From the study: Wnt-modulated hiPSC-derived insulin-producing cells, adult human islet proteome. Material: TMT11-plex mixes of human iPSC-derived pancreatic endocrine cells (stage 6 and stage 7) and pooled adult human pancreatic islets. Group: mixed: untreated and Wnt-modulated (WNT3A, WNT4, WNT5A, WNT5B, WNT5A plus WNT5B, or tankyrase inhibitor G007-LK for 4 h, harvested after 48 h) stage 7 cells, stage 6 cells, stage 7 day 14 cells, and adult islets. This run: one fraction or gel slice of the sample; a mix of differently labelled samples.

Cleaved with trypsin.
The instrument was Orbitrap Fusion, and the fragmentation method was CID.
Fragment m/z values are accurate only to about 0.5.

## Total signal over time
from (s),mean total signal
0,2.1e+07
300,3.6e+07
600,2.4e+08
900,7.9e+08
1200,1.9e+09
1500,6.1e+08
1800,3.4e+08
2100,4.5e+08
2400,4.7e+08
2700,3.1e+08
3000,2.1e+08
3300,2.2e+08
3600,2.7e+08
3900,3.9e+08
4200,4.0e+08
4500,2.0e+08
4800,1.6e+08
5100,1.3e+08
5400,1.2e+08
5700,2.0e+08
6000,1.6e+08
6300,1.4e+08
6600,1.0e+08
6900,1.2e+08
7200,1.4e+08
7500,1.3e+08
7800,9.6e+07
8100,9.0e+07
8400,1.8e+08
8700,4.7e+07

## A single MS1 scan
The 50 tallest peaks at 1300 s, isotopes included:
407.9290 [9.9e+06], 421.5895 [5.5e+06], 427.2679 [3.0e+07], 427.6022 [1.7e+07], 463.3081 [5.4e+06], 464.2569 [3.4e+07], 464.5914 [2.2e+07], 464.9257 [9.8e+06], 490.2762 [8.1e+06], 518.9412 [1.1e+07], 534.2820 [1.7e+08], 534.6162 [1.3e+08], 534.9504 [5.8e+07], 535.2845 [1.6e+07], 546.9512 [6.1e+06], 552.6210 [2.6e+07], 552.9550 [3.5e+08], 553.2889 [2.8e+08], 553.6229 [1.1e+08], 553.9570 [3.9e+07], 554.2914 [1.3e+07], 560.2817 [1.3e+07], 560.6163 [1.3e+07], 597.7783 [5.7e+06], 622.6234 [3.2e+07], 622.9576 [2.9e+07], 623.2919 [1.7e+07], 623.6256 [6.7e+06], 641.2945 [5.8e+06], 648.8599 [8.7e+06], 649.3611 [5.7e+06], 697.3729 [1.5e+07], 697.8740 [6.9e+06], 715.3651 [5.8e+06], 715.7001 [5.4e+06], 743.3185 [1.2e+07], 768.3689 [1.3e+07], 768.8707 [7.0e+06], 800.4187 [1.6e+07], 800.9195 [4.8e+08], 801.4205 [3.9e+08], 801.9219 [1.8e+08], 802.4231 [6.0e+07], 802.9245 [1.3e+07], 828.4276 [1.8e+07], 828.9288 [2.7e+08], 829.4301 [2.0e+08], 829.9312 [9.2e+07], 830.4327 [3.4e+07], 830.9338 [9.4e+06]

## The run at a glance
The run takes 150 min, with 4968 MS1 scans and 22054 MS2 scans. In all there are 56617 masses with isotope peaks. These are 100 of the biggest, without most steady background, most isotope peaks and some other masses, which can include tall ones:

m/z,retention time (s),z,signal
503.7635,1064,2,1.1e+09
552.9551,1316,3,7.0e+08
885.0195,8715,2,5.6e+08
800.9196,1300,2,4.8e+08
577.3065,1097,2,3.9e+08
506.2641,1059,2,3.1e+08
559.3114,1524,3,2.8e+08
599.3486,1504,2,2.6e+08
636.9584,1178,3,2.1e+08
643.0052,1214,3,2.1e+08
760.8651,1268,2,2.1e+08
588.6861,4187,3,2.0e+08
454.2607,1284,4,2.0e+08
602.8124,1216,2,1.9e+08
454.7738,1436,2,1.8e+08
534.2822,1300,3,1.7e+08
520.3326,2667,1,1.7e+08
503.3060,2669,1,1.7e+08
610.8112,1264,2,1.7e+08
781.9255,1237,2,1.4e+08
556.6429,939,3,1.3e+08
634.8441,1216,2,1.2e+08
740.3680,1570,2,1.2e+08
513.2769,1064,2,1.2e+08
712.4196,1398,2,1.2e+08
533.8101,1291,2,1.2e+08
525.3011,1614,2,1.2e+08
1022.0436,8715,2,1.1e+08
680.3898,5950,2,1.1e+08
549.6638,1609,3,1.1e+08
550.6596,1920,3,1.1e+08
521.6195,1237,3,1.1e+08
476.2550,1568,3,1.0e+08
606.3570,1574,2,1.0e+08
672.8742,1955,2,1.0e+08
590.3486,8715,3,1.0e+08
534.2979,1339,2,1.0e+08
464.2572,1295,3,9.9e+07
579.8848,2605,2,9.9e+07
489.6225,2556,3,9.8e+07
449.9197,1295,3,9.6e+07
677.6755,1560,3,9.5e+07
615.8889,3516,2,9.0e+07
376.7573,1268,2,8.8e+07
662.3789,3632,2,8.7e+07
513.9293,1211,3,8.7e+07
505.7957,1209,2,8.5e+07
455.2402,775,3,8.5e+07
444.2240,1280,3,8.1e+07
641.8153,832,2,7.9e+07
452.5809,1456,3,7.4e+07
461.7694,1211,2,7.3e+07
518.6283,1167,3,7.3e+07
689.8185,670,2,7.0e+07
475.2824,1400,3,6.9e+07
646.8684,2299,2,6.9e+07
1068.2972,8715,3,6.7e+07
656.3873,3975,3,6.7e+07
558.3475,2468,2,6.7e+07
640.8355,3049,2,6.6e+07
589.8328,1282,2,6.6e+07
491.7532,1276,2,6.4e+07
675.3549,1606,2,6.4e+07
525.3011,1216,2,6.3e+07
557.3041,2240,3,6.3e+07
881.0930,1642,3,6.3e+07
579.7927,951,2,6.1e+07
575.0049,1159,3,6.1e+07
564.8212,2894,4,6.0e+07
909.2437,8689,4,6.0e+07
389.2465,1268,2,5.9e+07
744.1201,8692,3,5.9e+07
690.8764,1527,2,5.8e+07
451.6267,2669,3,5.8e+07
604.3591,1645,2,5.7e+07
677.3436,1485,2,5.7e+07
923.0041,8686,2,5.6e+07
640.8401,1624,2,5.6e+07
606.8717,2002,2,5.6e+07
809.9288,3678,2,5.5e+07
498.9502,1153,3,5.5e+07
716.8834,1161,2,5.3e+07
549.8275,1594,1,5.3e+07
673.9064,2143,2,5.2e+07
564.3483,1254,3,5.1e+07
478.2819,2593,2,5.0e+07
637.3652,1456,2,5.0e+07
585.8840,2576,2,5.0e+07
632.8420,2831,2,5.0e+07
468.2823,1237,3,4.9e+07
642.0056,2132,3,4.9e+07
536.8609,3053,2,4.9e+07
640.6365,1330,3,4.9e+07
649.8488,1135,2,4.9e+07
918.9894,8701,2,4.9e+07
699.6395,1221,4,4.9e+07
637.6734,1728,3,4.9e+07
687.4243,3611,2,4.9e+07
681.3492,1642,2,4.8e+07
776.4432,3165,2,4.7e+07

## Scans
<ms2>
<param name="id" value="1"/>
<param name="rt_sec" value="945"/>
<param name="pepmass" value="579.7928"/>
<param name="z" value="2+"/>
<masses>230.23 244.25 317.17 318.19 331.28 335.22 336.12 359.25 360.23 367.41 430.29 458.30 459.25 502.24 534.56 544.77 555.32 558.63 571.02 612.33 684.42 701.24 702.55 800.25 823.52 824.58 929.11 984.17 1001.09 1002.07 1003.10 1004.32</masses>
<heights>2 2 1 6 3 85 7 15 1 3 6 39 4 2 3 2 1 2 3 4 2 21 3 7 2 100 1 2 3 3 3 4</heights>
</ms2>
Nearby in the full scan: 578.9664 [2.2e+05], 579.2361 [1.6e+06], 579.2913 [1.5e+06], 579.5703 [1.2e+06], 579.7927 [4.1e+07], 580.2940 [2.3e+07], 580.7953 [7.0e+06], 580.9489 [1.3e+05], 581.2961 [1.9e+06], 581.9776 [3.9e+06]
Marked peaks:
y2: 335.22
y6: 701.24
y7: 800.25
b1: 359.25
b2: 458.30
b3: 555.32
b4: 612.33
b6: 824.58
y2-H2O: 317.17
y2-NH3: 318.19
a1: 331.28
a2: 430.29
parent-H2O++: 571.02
b1 13C: 360.23
b2 13C: 459.25
Proposed peptides:
#1 [+229.1629]-EVPGPDC[+57.0215]R (99%)
Protein: Fascin (FSCN1, Q16658)

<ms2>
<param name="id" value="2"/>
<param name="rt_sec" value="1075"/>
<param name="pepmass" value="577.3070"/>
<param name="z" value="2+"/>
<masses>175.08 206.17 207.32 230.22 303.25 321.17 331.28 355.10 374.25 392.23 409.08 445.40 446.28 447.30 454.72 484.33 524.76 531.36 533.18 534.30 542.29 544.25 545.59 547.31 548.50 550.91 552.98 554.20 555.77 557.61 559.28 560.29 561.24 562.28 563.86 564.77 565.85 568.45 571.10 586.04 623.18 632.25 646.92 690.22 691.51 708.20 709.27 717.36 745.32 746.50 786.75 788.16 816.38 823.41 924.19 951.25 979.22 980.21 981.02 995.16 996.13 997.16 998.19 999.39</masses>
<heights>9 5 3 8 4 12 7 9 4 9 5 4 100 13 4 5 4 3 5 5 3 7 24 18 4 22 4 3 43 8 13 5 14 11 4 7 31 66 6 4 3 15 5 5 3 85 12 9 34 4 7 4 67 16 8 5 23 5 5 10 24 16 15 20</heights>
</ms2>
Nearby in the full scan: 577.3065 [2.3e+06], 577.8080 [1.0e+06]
Marked peaks:
y1: 175.08
y3: 409.08
y6: 708.20
y6++: 355.10
y7: 823.41
b1: 331.28
b2: 446.28
b4: 632.25
b5: 745.32
b6: 816.38
b7: 979.22
y2-NH3: 321.17
y3-NH3: 392.23
y6-H2O: 690.22
a1: 303.25
a3: 547.31
a5: 717.36
parent-H2O++: 568.45
b2 13C: 447.30
y6 13C: 709.27
b5 13C: 746.50
b7 13C: 980.21
Proposed peptides:
#1 [+229.1629]-TDEGIAYR (99%)
Protein: Peroxiredoxin-2 (PRDX2, P32119)

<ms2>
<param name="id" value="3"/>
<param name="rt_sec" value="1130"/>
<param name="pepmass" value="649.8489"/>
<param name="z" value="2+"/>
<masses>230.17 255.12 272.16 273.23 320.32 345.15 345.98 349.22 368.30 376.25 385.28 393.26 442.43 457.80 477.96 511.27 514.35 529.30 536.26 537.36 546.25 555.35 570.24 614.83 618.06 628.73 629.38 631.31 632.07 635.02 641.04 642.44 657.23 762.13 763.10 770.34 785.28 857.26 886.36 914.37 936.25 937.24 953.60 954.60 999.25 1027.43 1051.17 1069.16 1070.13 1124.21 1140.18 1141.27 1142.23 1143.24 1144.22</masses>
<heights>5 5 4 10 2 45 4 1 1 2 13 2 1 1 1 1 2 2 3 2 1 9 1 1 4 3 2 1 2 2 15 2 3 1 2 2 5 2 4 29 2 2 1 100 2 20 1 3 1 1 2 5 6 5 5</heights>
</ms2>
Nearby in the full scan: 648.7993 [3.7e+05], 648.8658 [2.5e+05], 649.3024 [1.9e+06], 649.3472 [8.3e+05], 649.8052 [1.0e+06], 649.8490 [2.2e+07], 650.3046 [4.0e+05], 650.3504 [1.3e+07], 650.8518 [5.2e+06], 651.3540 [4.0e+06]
Marked peaks:
y2: 272.16
y3: 385.28
y4: 514.35
y8: 954.60
b1: 345.15
b3: 529.30
b4: 657.23
b5: 785.28
b6: 914.37
b7: 1027.43
y2-NH3: 255.12
a6: 886.36
parent-H2O++: 641.04
Proposed peptides:
#1 [+229.1629]-DPSQQELPR (99%)
Protein: Fatty acid synthase (FASN, P49327)

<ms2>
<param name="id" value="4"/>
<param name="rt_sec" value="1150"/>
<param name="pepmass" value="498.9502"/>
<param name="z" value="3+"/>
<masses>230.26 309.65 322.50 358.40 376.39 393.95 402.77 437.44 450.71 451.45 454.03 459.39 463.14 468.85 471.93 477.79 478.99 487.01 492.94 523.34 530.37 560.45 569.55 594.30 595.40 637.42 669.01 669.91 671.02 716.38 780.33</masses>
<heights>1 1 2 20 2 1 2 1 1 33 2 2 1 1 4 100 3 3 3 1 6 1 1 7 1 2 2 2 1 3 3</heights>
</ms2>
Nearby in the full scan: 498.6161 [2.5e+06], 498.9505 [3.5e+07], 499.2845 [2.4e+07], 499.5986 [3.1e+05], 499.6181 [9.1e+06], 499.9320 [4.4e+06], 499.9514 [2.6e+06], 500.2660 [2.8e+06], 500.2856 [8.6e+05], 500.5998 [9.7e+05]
Marked peaks:
y1: 376.39
y3: 594.30
y5: 780.33
b6++: 451.45
b7++: 487.01
b7-H2O++: 477.79
b4++ or a1: 358.40
parent-H2O+++: 492.94
y3 13C: 595.40
Proposed peptides:
#1 [+229.1629]-RLTDADAM[+15.9949]K[+229.1629] (99%)
Protein: ATP synthase F(1) complex subunit alpha, mitochondrial (ATP5F1A, P25705)

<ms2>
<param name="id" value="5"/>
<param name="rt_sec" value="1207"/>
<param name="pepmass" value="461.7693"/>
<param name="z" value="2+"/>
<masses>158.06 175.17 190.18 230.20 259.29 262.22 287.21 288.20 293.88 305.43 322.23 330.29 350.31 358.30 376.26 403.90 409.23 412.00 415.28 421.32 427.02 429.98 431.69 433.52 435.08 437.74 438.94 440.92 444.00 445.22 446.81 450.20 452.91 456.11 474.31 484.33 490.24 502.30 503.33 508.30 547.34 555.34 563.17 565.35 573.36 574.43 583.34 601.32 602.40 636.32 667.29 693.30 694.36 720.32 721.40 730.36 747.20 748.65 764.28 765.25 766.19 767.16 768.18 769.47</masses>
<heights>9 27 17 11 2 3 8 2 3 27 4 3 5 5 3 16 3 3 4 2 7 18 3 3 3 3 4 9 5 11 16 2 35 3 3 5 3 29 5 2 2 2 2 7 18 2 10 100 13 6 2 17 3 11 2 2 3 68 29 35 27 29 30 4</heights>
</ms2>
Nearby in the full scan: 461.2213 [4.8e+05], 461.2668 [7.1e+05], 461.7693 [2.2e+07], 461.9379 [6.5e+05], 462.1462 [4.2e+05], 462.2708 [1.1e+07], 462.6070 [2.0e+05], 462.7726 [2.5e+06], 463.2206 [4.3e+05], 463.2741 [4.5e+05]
Marked peaks:
y1: 175.17
y2: 322.23
y3: 421.32
y4: 508.30
y5: 565.35
y6: 636.32
b1: 287.21
b2: 358.30
b3: 415.28
b4: 502.30
b5: 601.32
y1-NH3: 158.06
y4-H2O: 490.24
y5-H2O: 547.34
b4-H2O: 484.33
b5-H2O: 583.34
b6-H2O: 730.36
a1: 259.29
a2: 330.29
a4: 474.31
a5: 573.36
parent-H2O++: 452.91
b4 13C: 503.33
b5 13C: 602.40
Proposed peptides:
#1 [+229.1629]-GAGSVFR (99%)
Protein: Large ribosomal subunit protein uL2 (RPL8, P62917)

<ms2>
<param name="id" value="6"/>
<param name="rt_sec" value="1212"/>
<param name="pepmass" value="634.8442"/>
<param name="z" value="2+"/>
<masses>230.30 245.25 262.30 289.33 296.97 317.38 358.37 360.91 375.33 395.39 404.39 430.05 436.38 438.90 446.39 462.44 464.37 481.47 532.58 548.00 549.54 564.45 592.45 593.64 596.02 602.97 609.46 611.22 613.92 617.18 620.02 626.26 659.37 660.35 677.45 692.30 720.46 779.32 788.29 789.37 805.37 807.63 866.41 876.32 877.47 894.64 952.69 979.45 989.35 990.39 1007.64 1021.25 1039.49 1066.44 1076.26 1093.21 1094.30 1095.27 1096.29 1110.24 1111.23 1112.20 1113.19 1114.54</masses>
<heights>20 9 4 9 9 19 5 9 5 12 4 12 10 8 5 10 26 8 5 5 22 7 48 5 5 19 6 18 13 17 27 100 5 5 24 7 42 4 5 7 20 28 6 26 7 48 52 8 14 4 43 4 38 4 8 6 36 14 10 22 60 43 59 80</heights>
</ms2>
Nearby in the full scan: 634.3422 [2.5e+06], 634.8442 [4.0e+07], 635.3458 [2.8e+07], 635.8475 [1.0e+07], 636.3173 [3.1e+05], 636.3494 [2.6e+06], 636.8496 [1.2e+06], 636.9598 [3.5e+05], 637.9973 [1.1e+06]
Marked peaks:
y2: 262.30
y3: 375.33
y4: 462.44
y5: 549.54
y6: 677.45
y7: 805.37
y8: 952.69
b1: 317.38
b2: 464.37
b3: 592.45
b4: 720.46
b5: 807.63
b6: 894.64
b7: 1007.64
y2-NH3: 245.25
y3-NH3: 358.37
y6-H2O: 659.37
y6-NH3: 660.35
b2-H2O: 446.39
b5-H2O: 789.37
a1: 289.33
a2: 436.38
a3: 564.45
parent-H2O++: 626.26
b3 13C: 593.64
Proposed peptides:
#1 [+229.1629]-SFQQSSLSR (99%)
Protein: Matrin-3 (MATR3, P43243)

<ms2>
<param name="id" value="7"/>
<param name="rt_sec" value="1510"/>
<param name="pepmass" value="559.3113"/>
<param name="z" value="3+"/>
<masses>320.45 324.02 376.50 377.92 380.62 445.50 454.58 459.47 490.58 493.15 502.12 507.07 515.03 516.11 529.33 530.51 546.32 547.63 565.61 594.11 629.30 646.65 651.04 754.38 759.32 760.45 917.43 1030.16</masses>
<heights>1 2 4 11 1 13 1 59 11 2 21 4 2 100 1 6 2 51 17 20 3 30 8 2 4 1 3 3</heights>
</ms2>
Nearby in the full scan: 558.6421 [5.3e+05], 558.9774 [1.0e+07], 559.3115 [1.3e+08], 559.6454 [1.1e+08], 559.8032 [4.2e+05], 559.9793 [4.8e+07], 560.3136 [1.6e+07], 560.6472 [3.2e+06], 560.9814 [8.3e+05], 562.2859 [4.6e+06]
Marked peaks:
y1: 376.50
y2: 490.58
y3: 547.63
y4: 646.65
b5: 754.38
b5++: 377.92
b6: 917.43
b6++: 459.47
b7++: 516.11
b8++: 565.61
b9++: 594.11
b10++: 651.04
y3-NH3: 530.51
b7-H2O++: 507.07
Proposed peptides:
#1 [+229.1629]-SHGQDYLVGNK[+229.1629] (99%)
Protein: Glutathione S-transferase A1 (GSTA1, P08263) (or a close relative)

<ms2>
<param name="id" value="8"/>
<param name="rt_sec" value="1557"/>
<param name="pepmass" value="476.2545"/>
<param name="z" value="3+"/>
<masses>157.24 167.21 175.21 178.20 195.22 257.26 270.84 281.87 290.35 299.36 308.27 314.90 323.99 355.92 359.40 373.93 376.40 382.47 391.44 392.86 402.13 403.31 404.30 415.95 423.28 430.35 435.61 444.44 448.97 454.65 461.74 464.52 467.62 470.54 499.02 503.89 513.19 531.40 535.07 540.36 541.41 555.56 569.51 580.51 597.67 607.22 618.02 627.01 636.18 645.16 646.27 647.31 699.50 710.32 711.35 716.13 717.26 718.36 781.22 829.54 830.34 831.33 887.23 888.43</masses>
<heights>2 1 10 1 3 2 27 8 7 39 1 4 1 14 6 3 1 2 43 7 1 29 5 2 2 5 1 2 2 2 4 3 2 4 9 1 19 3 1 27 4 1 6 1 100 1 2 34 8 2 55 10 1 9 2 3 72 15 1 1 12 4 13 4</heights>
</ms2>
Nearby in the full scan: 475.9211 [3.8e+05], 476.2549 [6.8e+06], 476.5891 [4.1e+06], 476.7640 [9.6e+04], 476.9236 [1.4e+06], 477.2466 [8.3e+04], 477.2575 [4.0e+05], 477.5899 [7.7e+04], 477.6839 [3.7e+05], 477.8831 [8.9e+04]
Marked peaks:
y1: 175.21
y3: 403.31
y4: 540.36
y4++: 270.84
y5: 597.67
y5++: 299.36
y6: 710.32
y6++: 355.92
y7++: 391.44
y8++: 448.97
b2: 430.35
b3: 531.40
b4: 646.27
b5: 717.26
b6: 830.34
b6++: 415.95
b7++: 444.44
b9++: 569.51
b10++: 627.01
b10-H2O++: 618.02
b8++ or b3-H2O: 513.19
parent-H2O+++: 470.54
y3 13C: 404.30
y4 13C: 541.41
b4 13C: 647.31
y6 13C: 711.35
b5 13C: 718.36
b6 13C: 831.33
Proposed peptides:
#1 [+229.1629]-EATDAIGHLDR (99%)
Protein: Interleukin enhancer-binding factor 3 (ILF3, Q12906)

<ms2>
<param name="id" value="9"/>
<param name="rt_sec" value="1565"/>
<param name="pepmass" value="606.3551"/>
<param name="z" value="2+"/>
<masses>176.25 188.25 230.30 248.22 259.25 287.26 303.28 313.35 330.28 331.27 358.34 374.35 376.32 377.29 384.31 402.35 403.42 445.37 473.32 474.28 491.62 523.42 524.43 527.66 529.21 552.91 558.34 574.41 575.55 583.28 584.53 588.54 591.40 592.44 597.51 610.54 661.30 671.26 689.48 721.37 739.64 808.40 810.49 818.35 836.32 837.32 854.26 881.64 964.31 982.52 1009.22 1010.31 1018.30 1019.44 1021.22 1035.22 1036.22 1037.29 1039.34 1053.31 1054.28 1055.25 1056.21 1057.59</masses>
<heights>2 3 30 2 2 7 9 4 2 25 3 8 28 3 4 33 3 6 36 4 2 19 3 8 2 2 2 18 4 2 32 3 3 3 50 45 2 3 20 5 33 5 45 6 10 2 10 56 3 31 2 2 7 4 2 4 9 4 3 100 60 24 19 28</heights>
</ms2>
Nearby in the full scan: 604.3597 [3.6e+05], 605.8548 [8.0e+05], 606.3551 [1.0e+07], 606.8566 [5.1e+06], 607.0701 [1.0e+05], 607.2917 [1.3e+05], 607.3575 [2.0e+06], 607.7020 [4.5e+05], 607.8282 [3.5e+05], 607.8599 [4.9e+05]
Marked peaks:
y1: 376.32
y2: 523.42
y3: 610.54
y4: 739.64
y5: 810.49
y6: 881.64
b1: 331.27
b2: 402.35
b3: 473.32
b5: 689.48
y1-H2O: 358.34
b2-H2O: 384.31
a1: 303.28
a2: 374.35
a3: 445.37
a4: 574.41
parent-H2O++: 597.51
y1 13C: 377.29
b2 13C: 403.42
b3 13C: 474.28
y2 13C: 524.43
Proposed peptides:
#1 [+229.1629]-TAAESFK[+229.1629] (99%)
Protein: Protein disulfide-isomerase (P4HB, P07237)

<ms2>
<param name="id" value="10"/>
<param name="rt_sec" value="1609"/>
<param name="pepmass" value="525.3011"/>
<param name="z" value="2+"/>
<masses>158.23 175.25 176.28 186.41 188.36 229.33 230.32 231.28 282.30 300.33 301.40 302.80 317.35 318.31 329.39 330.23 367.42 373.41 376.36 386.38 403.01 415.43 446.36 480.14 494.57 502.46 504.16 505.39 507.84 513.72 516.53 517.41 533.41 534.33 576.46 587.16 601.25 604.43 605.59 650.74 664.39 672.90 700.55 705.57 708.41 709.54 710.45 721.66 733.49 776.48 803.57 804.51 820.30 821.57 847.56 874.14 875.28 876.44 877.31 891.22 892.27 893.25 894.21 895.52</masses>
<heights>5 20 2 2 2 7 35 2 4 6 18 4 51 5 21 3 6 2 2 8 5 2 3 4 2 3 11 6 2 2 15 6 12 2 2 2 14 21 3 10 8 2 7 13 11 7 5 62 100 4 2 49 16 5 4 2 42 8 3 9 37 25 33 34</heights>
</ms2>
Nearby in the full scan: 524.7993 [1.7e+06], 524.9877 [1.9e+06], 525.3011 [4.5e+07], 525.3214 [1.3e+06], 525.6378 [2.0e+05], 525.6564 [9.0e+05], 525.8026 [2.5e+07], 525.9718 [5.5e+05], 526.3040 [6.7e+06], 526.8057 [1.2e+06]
Marked peaks:
y1: 175.25
y3: 317.35
y4: 446.36
y6: 664.39
y7: 721.66
b1: 329.39
b2: 386.38
b3: 533.41
b4: 604.43
b5: 733.49
b6: 804.51
y1-NH3: 158.23
y3-NH3: 300.33
a1: 301.40
a4: 576.46
a6: 776.48
a7: 847.56
parent-H2O++: 516.53
b3 13C: 534.33
b4 13C: 605.59
Proposed peptides:
#1 [+229.1629]-VGFAEAAR (99%)
Protein: Cathepsin D (CTSD, P07339)

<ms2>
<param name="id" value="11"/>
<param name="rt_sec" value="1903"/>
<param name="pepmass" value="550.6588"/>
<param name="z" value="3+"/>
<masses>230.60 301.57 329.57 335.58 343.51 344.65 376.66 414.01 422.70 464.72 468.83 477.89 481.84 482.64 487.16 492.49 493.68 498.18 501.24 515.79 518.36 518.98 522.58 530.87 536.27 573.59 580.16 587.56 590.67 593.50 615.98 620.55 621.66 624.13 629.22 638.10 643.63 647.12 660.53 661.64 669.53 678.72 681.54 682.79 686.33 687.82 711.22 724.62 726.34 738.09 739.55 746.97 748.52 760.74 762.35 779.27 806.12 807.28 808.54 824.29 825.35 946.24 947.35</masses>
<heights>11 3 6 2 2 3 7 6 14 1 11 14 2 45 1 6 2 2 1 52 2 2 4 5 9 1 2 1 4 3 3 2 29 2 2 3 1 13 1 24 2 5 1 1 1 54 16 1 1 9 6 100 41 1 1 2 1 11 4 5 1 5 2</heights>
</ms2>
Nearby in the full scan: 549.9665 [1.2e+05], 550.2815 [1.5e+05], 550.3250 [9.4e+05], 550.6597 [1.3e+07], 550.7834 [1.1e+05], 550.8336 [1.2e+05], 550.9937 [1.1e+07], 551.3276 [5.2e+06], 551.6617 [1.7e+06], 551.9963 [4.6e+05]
Marked peaks:
y1: 376.66
y3: 590.67
y4: 687.82
y5++: 422.70
y7++: 515.79
y8++: 580.16
y9++: 661.64
b1: 329.57
b2: 492.49
b3: 621.66
b4: 678.72
b6++: 482.64
b9++: 638.10
a1: 301.57
a3: 593.50
b2 13C: 493.68
Proposed peptides:
#1 [+229.1629]-VYEGERPLTK[+229.1629] (99%)
Protein: Endoplasmic reticulum chaperone BiP (HSPA5, P11021)

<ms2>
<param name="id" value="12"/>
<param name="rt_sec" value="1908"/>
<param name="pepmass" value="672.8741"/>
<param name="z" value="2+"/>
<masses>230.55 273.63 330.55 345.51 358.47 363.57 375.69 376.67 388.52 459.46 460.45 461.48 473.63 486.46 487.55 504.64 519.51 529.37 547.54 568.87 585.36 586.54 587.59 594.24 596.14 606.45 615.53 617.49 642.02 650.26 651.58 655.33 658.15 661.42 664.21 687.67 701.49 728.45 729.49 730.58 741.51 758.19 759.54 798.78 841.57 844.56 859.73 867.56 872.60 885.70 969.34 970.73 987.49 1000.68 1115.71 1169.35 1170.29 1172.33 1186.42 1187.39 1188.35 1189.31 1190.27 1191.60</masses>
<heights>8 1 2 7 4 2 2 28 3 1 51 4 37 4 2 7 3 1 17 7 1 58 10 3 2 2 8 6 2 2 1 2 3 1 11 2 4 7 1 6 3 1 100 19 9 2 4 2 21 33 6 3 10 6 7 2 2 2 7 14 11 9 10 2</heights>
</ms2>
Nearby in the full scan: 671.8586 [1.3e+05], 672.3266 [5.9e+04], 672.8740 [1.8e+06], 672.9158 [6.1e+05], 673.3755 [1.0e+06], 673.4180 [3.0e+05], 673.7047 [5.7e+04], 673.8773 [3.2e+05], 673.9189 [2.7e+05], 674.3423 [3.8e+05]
Marked peaks:
y1: 376.67
y2: 473.63
y3: 586.54
y4: 701.49
y5: 798.78
y6: 885.70
y7: 1000.68
b1: 345.51
b2: 460.45
b3: 547.54
b5: 759.54
b6: 872.60
y1-H2O: 358.47
b5-H2O: 741.51
a3: 519.51
a6: 844.56
parent-H2O++: 664.21
b2 13C: 461.48
y3 13C: 587.59
Proposed peptides:
#1 [+229.1629]-DDSPDLPK[+229.1629] (99%)
Protein: Albumin (ALB, P02769, Bos taurus), a common contaminant

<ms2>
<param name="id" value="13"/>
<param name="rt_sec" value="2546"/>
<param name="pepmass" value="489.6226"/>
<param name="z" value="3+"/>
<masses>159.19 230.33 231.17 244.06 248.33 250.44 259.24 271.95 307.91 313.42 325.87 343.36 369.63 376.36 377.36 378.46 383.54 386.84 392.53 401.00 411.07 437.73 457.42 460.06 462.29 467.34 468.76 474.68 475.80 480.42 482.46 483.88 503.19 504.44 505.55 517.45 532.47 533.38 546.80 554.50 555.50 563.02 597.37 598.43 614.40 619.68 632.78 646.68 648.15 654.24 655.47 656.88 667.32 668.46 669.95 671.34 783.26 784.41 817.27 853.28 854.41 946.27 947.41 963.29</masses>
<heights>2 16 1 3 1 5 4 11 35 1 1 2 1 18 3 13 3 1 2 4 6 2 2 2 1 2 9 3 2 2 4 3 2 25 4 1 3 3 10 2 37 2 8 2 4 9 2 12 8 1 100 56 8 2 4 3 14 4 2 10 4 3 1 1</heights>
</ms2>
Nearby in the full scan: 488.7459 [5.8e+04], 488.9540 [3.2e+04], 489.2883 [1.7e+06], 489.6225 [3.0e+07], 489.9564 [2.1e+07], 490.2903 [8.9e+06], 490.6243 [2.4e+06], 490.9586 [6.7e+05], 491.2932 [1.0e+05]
Marked peaks:
y1: 376.36
y2: 504.44
y3: 667.32
y4: 853.28
y6++: 563.02
b1: 343.36
b2++: 250.44
b3: 614.40
b3++: 307.91
b4++: 401.00
b3-NH3: 597.37
parent-H2O+++: 483.88
y1 13C: 377.36
y2 13C: 505.55
b3-NH3 13C: 598.43
y3 13C: 668.46
y4 13C: 854.41
Proposed peptides:
#1 [+229.1629]-IRDWYQK[+229.1629] (99%)
Protein: Keratin, type I cytoskeletal 19 (KRT19, P08727) (or a close relative)

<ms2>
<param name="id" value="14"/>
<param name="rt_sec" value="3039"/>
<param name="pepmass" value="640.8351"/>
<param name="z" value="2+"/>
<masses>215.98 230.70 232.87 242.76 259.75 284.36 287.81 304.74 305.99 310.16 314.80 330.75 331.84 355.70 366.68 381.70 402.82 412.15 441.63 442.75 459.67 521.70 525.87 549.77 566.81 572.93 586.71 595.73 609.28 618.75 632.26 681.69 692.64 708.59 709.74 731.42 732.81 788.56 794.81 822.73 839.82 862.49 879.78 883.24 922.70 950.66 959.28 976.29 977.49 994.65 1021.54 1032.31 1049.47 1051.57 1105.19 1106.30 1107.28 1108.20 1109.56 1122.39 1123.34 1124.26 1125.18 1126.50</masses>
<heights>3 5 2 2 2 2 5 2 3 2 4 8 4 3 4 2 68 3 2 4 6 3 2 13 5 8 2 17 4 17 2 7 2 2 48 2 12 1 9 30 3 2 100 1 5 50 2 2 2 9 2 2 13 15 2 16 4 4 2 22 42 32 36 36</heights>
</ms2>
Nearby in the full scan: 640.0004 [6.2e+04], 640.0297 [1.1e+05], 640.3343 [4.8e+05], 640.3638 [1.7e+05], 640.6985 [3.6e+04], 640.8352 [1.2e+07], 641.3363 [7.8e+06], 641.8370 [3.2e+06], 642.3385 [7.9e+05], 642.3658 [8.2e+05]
Marked peaks:
y4: 459.67
y6: 732.81
y7: 879.78
y8: 994.65
b3: 549.77
b4: 709.74
b5: 822.73
b6: 950.66
y4-H2O: 441.63
a3: 521.70
a4: 681.69
a5: 794.81
a6: 922.70
Proposed peptides:
#1 [+229.1629]-GDFC[+57.0215]IQVGR (99%)
Protein: Isoform 3 of Nucleoside diphosphate kinase B (NME2, P22392-2) (or a close relative)

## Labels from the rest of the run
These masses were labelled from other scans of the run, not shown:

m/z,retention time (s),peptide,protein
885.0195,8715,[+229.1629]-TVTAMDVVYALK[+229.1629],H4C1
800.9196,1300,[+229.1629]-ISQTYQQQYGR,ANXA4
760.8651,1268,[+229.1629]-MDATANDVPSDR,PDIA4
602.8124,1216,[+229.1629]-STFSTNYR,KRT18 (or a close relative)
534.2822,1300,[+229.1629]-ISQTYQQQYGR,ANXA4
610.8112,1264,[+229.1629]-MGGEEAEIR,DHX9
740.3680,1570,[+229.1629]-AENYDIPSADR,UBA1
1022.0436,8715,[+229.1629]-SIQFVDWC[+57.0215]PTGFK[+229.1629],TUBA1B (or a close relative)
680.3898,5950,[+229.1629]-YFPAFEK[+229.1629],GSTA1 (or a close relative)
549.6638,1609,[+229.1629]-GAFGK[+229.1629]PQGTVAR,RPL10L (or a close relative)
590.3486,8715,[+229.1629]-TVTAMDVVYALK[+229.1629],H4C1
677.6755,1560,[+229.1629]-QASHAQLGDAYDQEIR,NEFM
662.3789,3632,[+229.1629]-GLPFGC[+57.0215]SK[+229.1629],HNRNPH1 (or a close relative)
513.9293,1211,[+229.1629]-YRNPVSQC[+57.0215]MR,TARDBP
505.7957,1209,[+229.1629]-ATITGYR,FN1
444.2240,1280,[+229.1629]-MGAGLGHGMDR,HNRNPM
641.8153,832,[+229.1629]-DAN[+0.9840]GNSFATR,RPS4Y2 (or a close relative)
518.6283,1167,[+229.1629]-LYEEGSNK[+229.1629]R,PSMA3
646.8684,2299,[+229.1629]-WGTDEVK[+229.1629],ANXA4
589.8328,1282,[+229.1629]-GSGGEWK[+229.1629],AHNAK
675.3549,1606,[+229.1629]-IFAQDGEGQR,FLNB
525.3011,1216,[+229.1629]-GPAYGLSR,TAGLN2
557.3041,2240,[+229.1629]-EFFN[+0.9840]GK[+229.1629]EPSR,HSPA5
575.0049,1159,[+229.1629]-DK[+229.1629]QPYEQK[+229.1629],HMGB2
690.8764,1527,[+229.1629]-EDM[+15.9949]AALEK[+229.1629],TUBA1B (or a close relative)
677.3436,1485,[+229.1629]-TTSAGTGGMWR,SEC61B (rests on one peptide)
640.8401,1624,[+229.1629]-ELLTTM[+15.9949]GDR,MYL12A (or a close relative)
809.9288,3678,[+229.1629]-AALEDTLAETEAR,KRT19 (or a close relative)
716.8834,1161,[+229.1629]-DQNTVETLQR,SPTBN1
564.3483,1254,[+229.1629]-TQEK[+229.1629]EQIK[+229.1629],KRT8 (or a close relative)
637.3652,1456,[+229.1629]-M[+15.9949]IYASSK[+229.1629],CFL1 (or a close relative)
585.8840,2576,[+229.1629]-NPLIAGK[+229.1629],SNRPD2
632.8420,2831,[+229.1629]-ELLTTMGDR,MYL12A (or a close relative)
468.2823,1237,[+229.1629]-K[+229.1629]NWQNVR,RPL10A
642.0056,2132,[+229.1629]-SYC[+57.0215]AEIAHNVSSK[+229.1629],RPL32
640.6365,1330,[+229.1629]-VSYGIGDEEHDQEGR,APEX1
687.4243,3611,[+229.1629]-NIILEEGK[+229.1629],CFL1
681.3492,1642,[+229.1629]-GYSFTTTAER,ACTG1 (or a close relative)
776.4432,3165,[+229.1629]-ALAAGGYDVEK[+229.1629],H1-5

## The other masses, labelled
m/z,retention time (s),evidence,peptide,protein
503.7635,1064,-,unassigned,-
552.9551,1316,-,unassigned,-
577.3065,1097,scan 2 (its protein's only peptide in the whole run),[+229.1629]-TDEGIAYR,PRDX2 (rests on one peptide)
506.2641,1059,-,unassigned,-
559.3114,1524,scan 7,[+229.1629]-SHGQDYLVGNK[+229.1629],GSTA1 (or a close relative)
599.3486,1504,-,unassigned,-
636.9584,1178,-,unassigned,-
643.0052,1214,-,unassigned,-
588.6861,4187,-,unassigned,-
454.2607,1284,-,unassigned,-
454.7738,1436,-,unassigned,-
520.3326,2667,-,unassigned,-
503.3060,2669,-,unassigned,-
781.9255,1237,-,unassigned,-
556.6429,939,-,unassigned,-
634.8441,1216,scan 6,[+229.1629]-SFQQSSLSR,MATR3
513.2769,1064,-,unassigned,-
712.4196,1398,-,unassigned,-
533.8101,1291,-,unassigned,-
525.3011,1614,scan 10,[+229.1629]-VGFAEAAR,CTSD
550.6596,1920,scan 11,[+229.1629]-VYEGERPLTK[+229.1629],HSPA5
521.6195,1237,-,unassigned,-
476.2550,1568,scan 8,[+229.1629]-EATDAIGHLDR,ILF3
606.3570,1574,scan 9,[+229.1629]-TAAESFK[+229.1629],P4HB
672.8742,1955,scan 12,[+229.1629]-DDSPDLPK[+229.1629],"ALB of Bos taurus, a contaminant"
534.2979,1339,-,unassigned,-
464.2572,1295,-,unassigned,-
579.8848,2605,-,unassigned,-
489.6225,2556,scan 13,[+229.1629]-IRDWYQK[+229.1629],KRT19 (or a close relative)
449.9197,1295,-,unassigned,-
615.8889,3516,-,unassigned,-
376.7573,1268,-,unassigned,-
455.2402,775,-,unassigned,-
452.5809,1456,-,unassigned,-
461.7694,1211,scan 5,[+229.1629]-GAGSVFR,RPL8
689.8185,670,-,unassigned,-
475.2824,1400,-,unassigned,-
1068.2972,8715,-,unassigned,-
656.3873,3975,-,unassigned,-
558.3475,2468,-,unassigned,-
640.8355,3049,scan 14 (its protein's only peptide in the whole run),[+229.1629]-GDFC[+57.0215]IQVGR,NME2 (or a close relative) (rests on one peptide)
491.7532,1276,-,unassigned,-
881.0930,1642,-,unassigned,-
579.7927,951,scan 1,[+229.1629]-EVPGPDC[+57.0215]R,FSCN1
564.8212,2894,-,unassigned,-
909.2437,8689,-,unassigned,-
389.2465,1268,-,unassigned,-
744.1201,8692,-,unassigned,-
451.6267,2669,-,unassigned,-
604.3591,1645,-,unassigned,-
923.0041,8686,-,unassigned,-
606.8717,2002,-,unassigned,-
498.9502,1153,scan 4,[+229.1629]-RLTDADAM[+15.9949]K[+229.1629],ATP5F1A
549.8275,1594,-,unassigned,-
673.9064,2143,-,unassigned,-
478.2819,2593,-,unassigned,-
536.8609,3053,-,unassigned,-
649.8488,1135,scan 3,[+229.1629]-DPSQQELPR,FASN
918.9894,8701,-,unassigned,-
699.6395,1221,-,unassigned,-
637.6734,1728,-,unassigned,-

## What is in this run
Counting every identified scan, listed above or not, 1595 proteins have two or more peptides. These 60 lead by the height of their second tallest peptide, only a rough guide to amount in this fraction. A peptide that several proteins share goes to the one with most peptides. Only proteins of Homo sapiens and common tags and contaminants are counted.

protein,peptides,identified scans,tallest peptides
"Actin, cytoplasmic 2 (ACTG1, P63261) (or a close relative)",17,29,4.7e+08 2.7e+08 4.8e+07
"Glutathione S-transferase A1 (GSTA1, P08263) (or a close relative)",6,16,2.8e+08 1.1e+08 3.9e+07
"Tubulin beta-3 chain (TUBB3, Q13509)",10,52,1.8e+08 1.0e+08 2.5e+07
"Endoplasmic reticulum chaperone BiP (HSPA5, P11021)",15,19,1.1e+08 8.3e+07 6.3e+07
"Annexin A4 (ANXA4, P09525)",6,6,4.8e+08 6.9e+07 7.1e+06
"Ribosomal protein uL16-like (RPL10L, Q96L21) (or a close relative)",2,3,1.1e+08 6.3e+07
"Tubulin alpha-1B chain (TUBA1B, P68363) (or a close relative)",13,64,1.1e+08 5.8e+07 3.6e+07
"Keratin, type I cytoskeletal 19 (KRT19, P08727)",13,17,9.8e+07 5.5e+07 4.5e+07
"Cofilin-1 (CFL1, P23528)",5,8,5.0e+07 4.9e+07 3.3e+06
"Albumin (ALB, P02769, Bos taurus), a common contaminant",29,49,1.0e+08 4.6e+07 4.6e+07
"Large ribosomal subunit protein uL2 (RPL8, P62917)",4,4,7.3e+07 4.3e+07 1.9e+06
"Neurofilament medium polypeptide (NEFM, P07197)",4,6,9.5e+07 4.1e+07 3.1e+06
"Fibronectin (FN1, P02751)",13,14,8.5e+07 3.6e+07 1.7e+07
"Protein disulfide-isomerase A4 (PDIA4, P13667)",7,11,2.1e+08 2.9e+07 4.1e+06
"Heterogeneous nuclear ribonucleoprotein M (HNRNPM, P52272)",6,11,8.1e+07 2.5e+07 2.1e+07
"Histone H2B type 1-D (H2BC5, P58876) (or a close relative)",5,7,4.1e+07 2.5e+07 3.0e+06
"Matrin-3 (MATR3, P43243)",5,6,1.2e+08 2.5e+07 3.0e+05
"Histone H3.1 (H3C1, P68431)",7,13,3.3e+08 2.3e+07 4.9e+06
"Microtubule-associated protein RP/EB family member 1 (MAPRE1, Q15691)",5,7,3.0e+07 2.3e+07 7.5e+05
"Heat shock protein HSP 90-beta (HSP90AB1, P08238)",23,34,4.2e+07 2.1e+07 1.1e+07
"Transitional endoplasmic reticulum ATPase (VCP, P55072)",8,10,2.6e+07 2.1e+07 1.8e+07
"Interleukin enhancer-binding factor 3 (ILF3, Q12906)",7,8,1.0e+08 2.1e+07 7.6e+06
"Fatty acid synthase (FASN, P49327)",9,9,4.9e+07 2.0e+07 1.4e+06
"Tropomyosin beta chain (TPM2, P07951)",8,9,3.9e+07 1.9e+07 1.1e+07
"Dihydropyrimidinase-related protein 3 (DPYSL3, Q14195)",3,4,2.2e+07 1.9e+07 7.2e+05
"Histone H2AX (H2AX, P16104)",3,3,2.1e+07 1.9e+07 6.2e+05
"Serine hydroxymethyltransferase, mitochondrial (SHMT2, P34897)",6,7,2.8e+07 1.8e+07 1.4e+07
"Elongation factor 2 (EEF2, P13639)",14,19,2.1e+07 1.7e+07 4.4e+06
"Glucose-6-phosphate isomerase (GPI, P06744)",7,18,3.4e+07 1.7e+07 3.1e+06
"Calnexin (CANX, P27824)",11,12,3.2e+07 1.7e+07 1.3e+07
"Glutathione S-transferase Mu 3 (GSTM3, P21266)",6,8,1.9e+07 1.7e+07 6.1e+05
"Probable ATP-dependent RNA helicase DDX5 (DDX5, P17844)",6,9,1.7e+07 1.6e+07 2.6e+06
"RNA-binding protein 14 (RBM14, Q96PK6)",6,7,2.6e+07 1.6e+07 7.8e+05
"ATP-dependent RNA helicase A (DHX9, Q08211)",11,19,1.7e+08 1.4e+07 1.2e+07
"ATP-dependent RNA helicase DHX15 (DHX15, O43143)",6,10,1.8e+07 1.4e+07 1.1e+06
"Transgelin-2 (TAGLN2, P37802)",3,10,6.3e+07 1.4e+07 6.4e+05
"Heterogeneous nuclear ribonucleoprotein K (HNRNPK, P61978)",5,6,2.7e+07 1.4e+07 5.8e+06
"Vitronectin (VTN, P04004)",2,2,2.8e+07 1.4e+07
"DNA-dependent protein kinase catalytic subunit (PRKDC, P78527)",14,15,2.0e+07 1.3e+07 1.0e+07
"Protein disulfide-isomerase (P4HB, P07237)",8,12,1.0e+08 1.3e+07 5.0e+06
"Myosin regulatory light chain 12A (MYL12A, P19105) (or a close relative)",4,9,5.6e+07 1.3e+07 7.8e+06
"High mobility group protein B1 (HMGB1, P09429)",4,6,2.6e+07 1.3e+07 3.8e+06
"Microtubule-associated protein 1S (MAP1S, Q66K74)",2,2,1.5e+07 1.3e+07
"Alpha-enolase (ENO1, P06733)",7,11,2.6e+07 1.2e+07 8.9e+06
"Desmoplakin (DSP, P15924)",20,27,1.2e+07 1.1e+07 8.9e+06
"Spliceosome RNA helicase DDX39B (DDX39B, Q13838)",9,17,1.3e+07 1.1e+07 1.0e+07
"Albumin (ALB, P02768)",12,16,2.3e+07 1.1e+07 6.2e+06
"Nucleolin (NCL, P19338)",6,8,2.3e+07 1.1e+07 7.1e+06
"ATP synthase F(1) complex subunit alpha, mitochondrial (ATP5F1A, P25705)",5,7,5.5e+07 1.1e+07 3.9e+06
"Serine/arginine-rich splicing factor 1 (SRSF1, Q07955)",5,5,3.1e+07 1.1e+07 1.9e+06
"Phosphoglycerate kinase 1 (PGK1, P00558)",3,5,1.3e+07 1.1e+07 0
"Myosin-10 (MYH10, P35580)",19,24,2.6e+07 1.0e+07 9.2e+06
"Isocitrate dehydrogenase [NADP] cytoplasmic (IDH1, O75874)",3,3,3.4e+07 1.0e+07 1.1e+05
"Ras-related protein Rab-11B (RAB11B, Q15907) (or a close relative)",3,3,1.5e+07 9.9e+06 0
"Prolow-density lipoprotein receptor-related protein 1 (LRP1, Q07954)",9,12,1.1e+07 9.8e+06 3.0e+06
"Small ribosomal subunit protein uS8 (RPS15A, P62244)",4,9,1.3e+07 9.8e+06 7.4e+05
"Dihydropyrimidinase-related protein 2 (DPYSL2, Q16555)",9,21,1.8e+07 9.4e+06 5.0e+06
"Putative hydrolase DDAH2 (DDAH2, O95865)",3,3,1.1e+07 9.4e+06 2.8e+06
"Glyceraldehyde-3-phosphate dehydrogenase (GAPDH, P04406)",10,25,1.6e+07 9.0e+06 8.5e+06
"Periplakin (PPL, O60437)",11,12,2.0e+07 9.0e+06 5.0e+06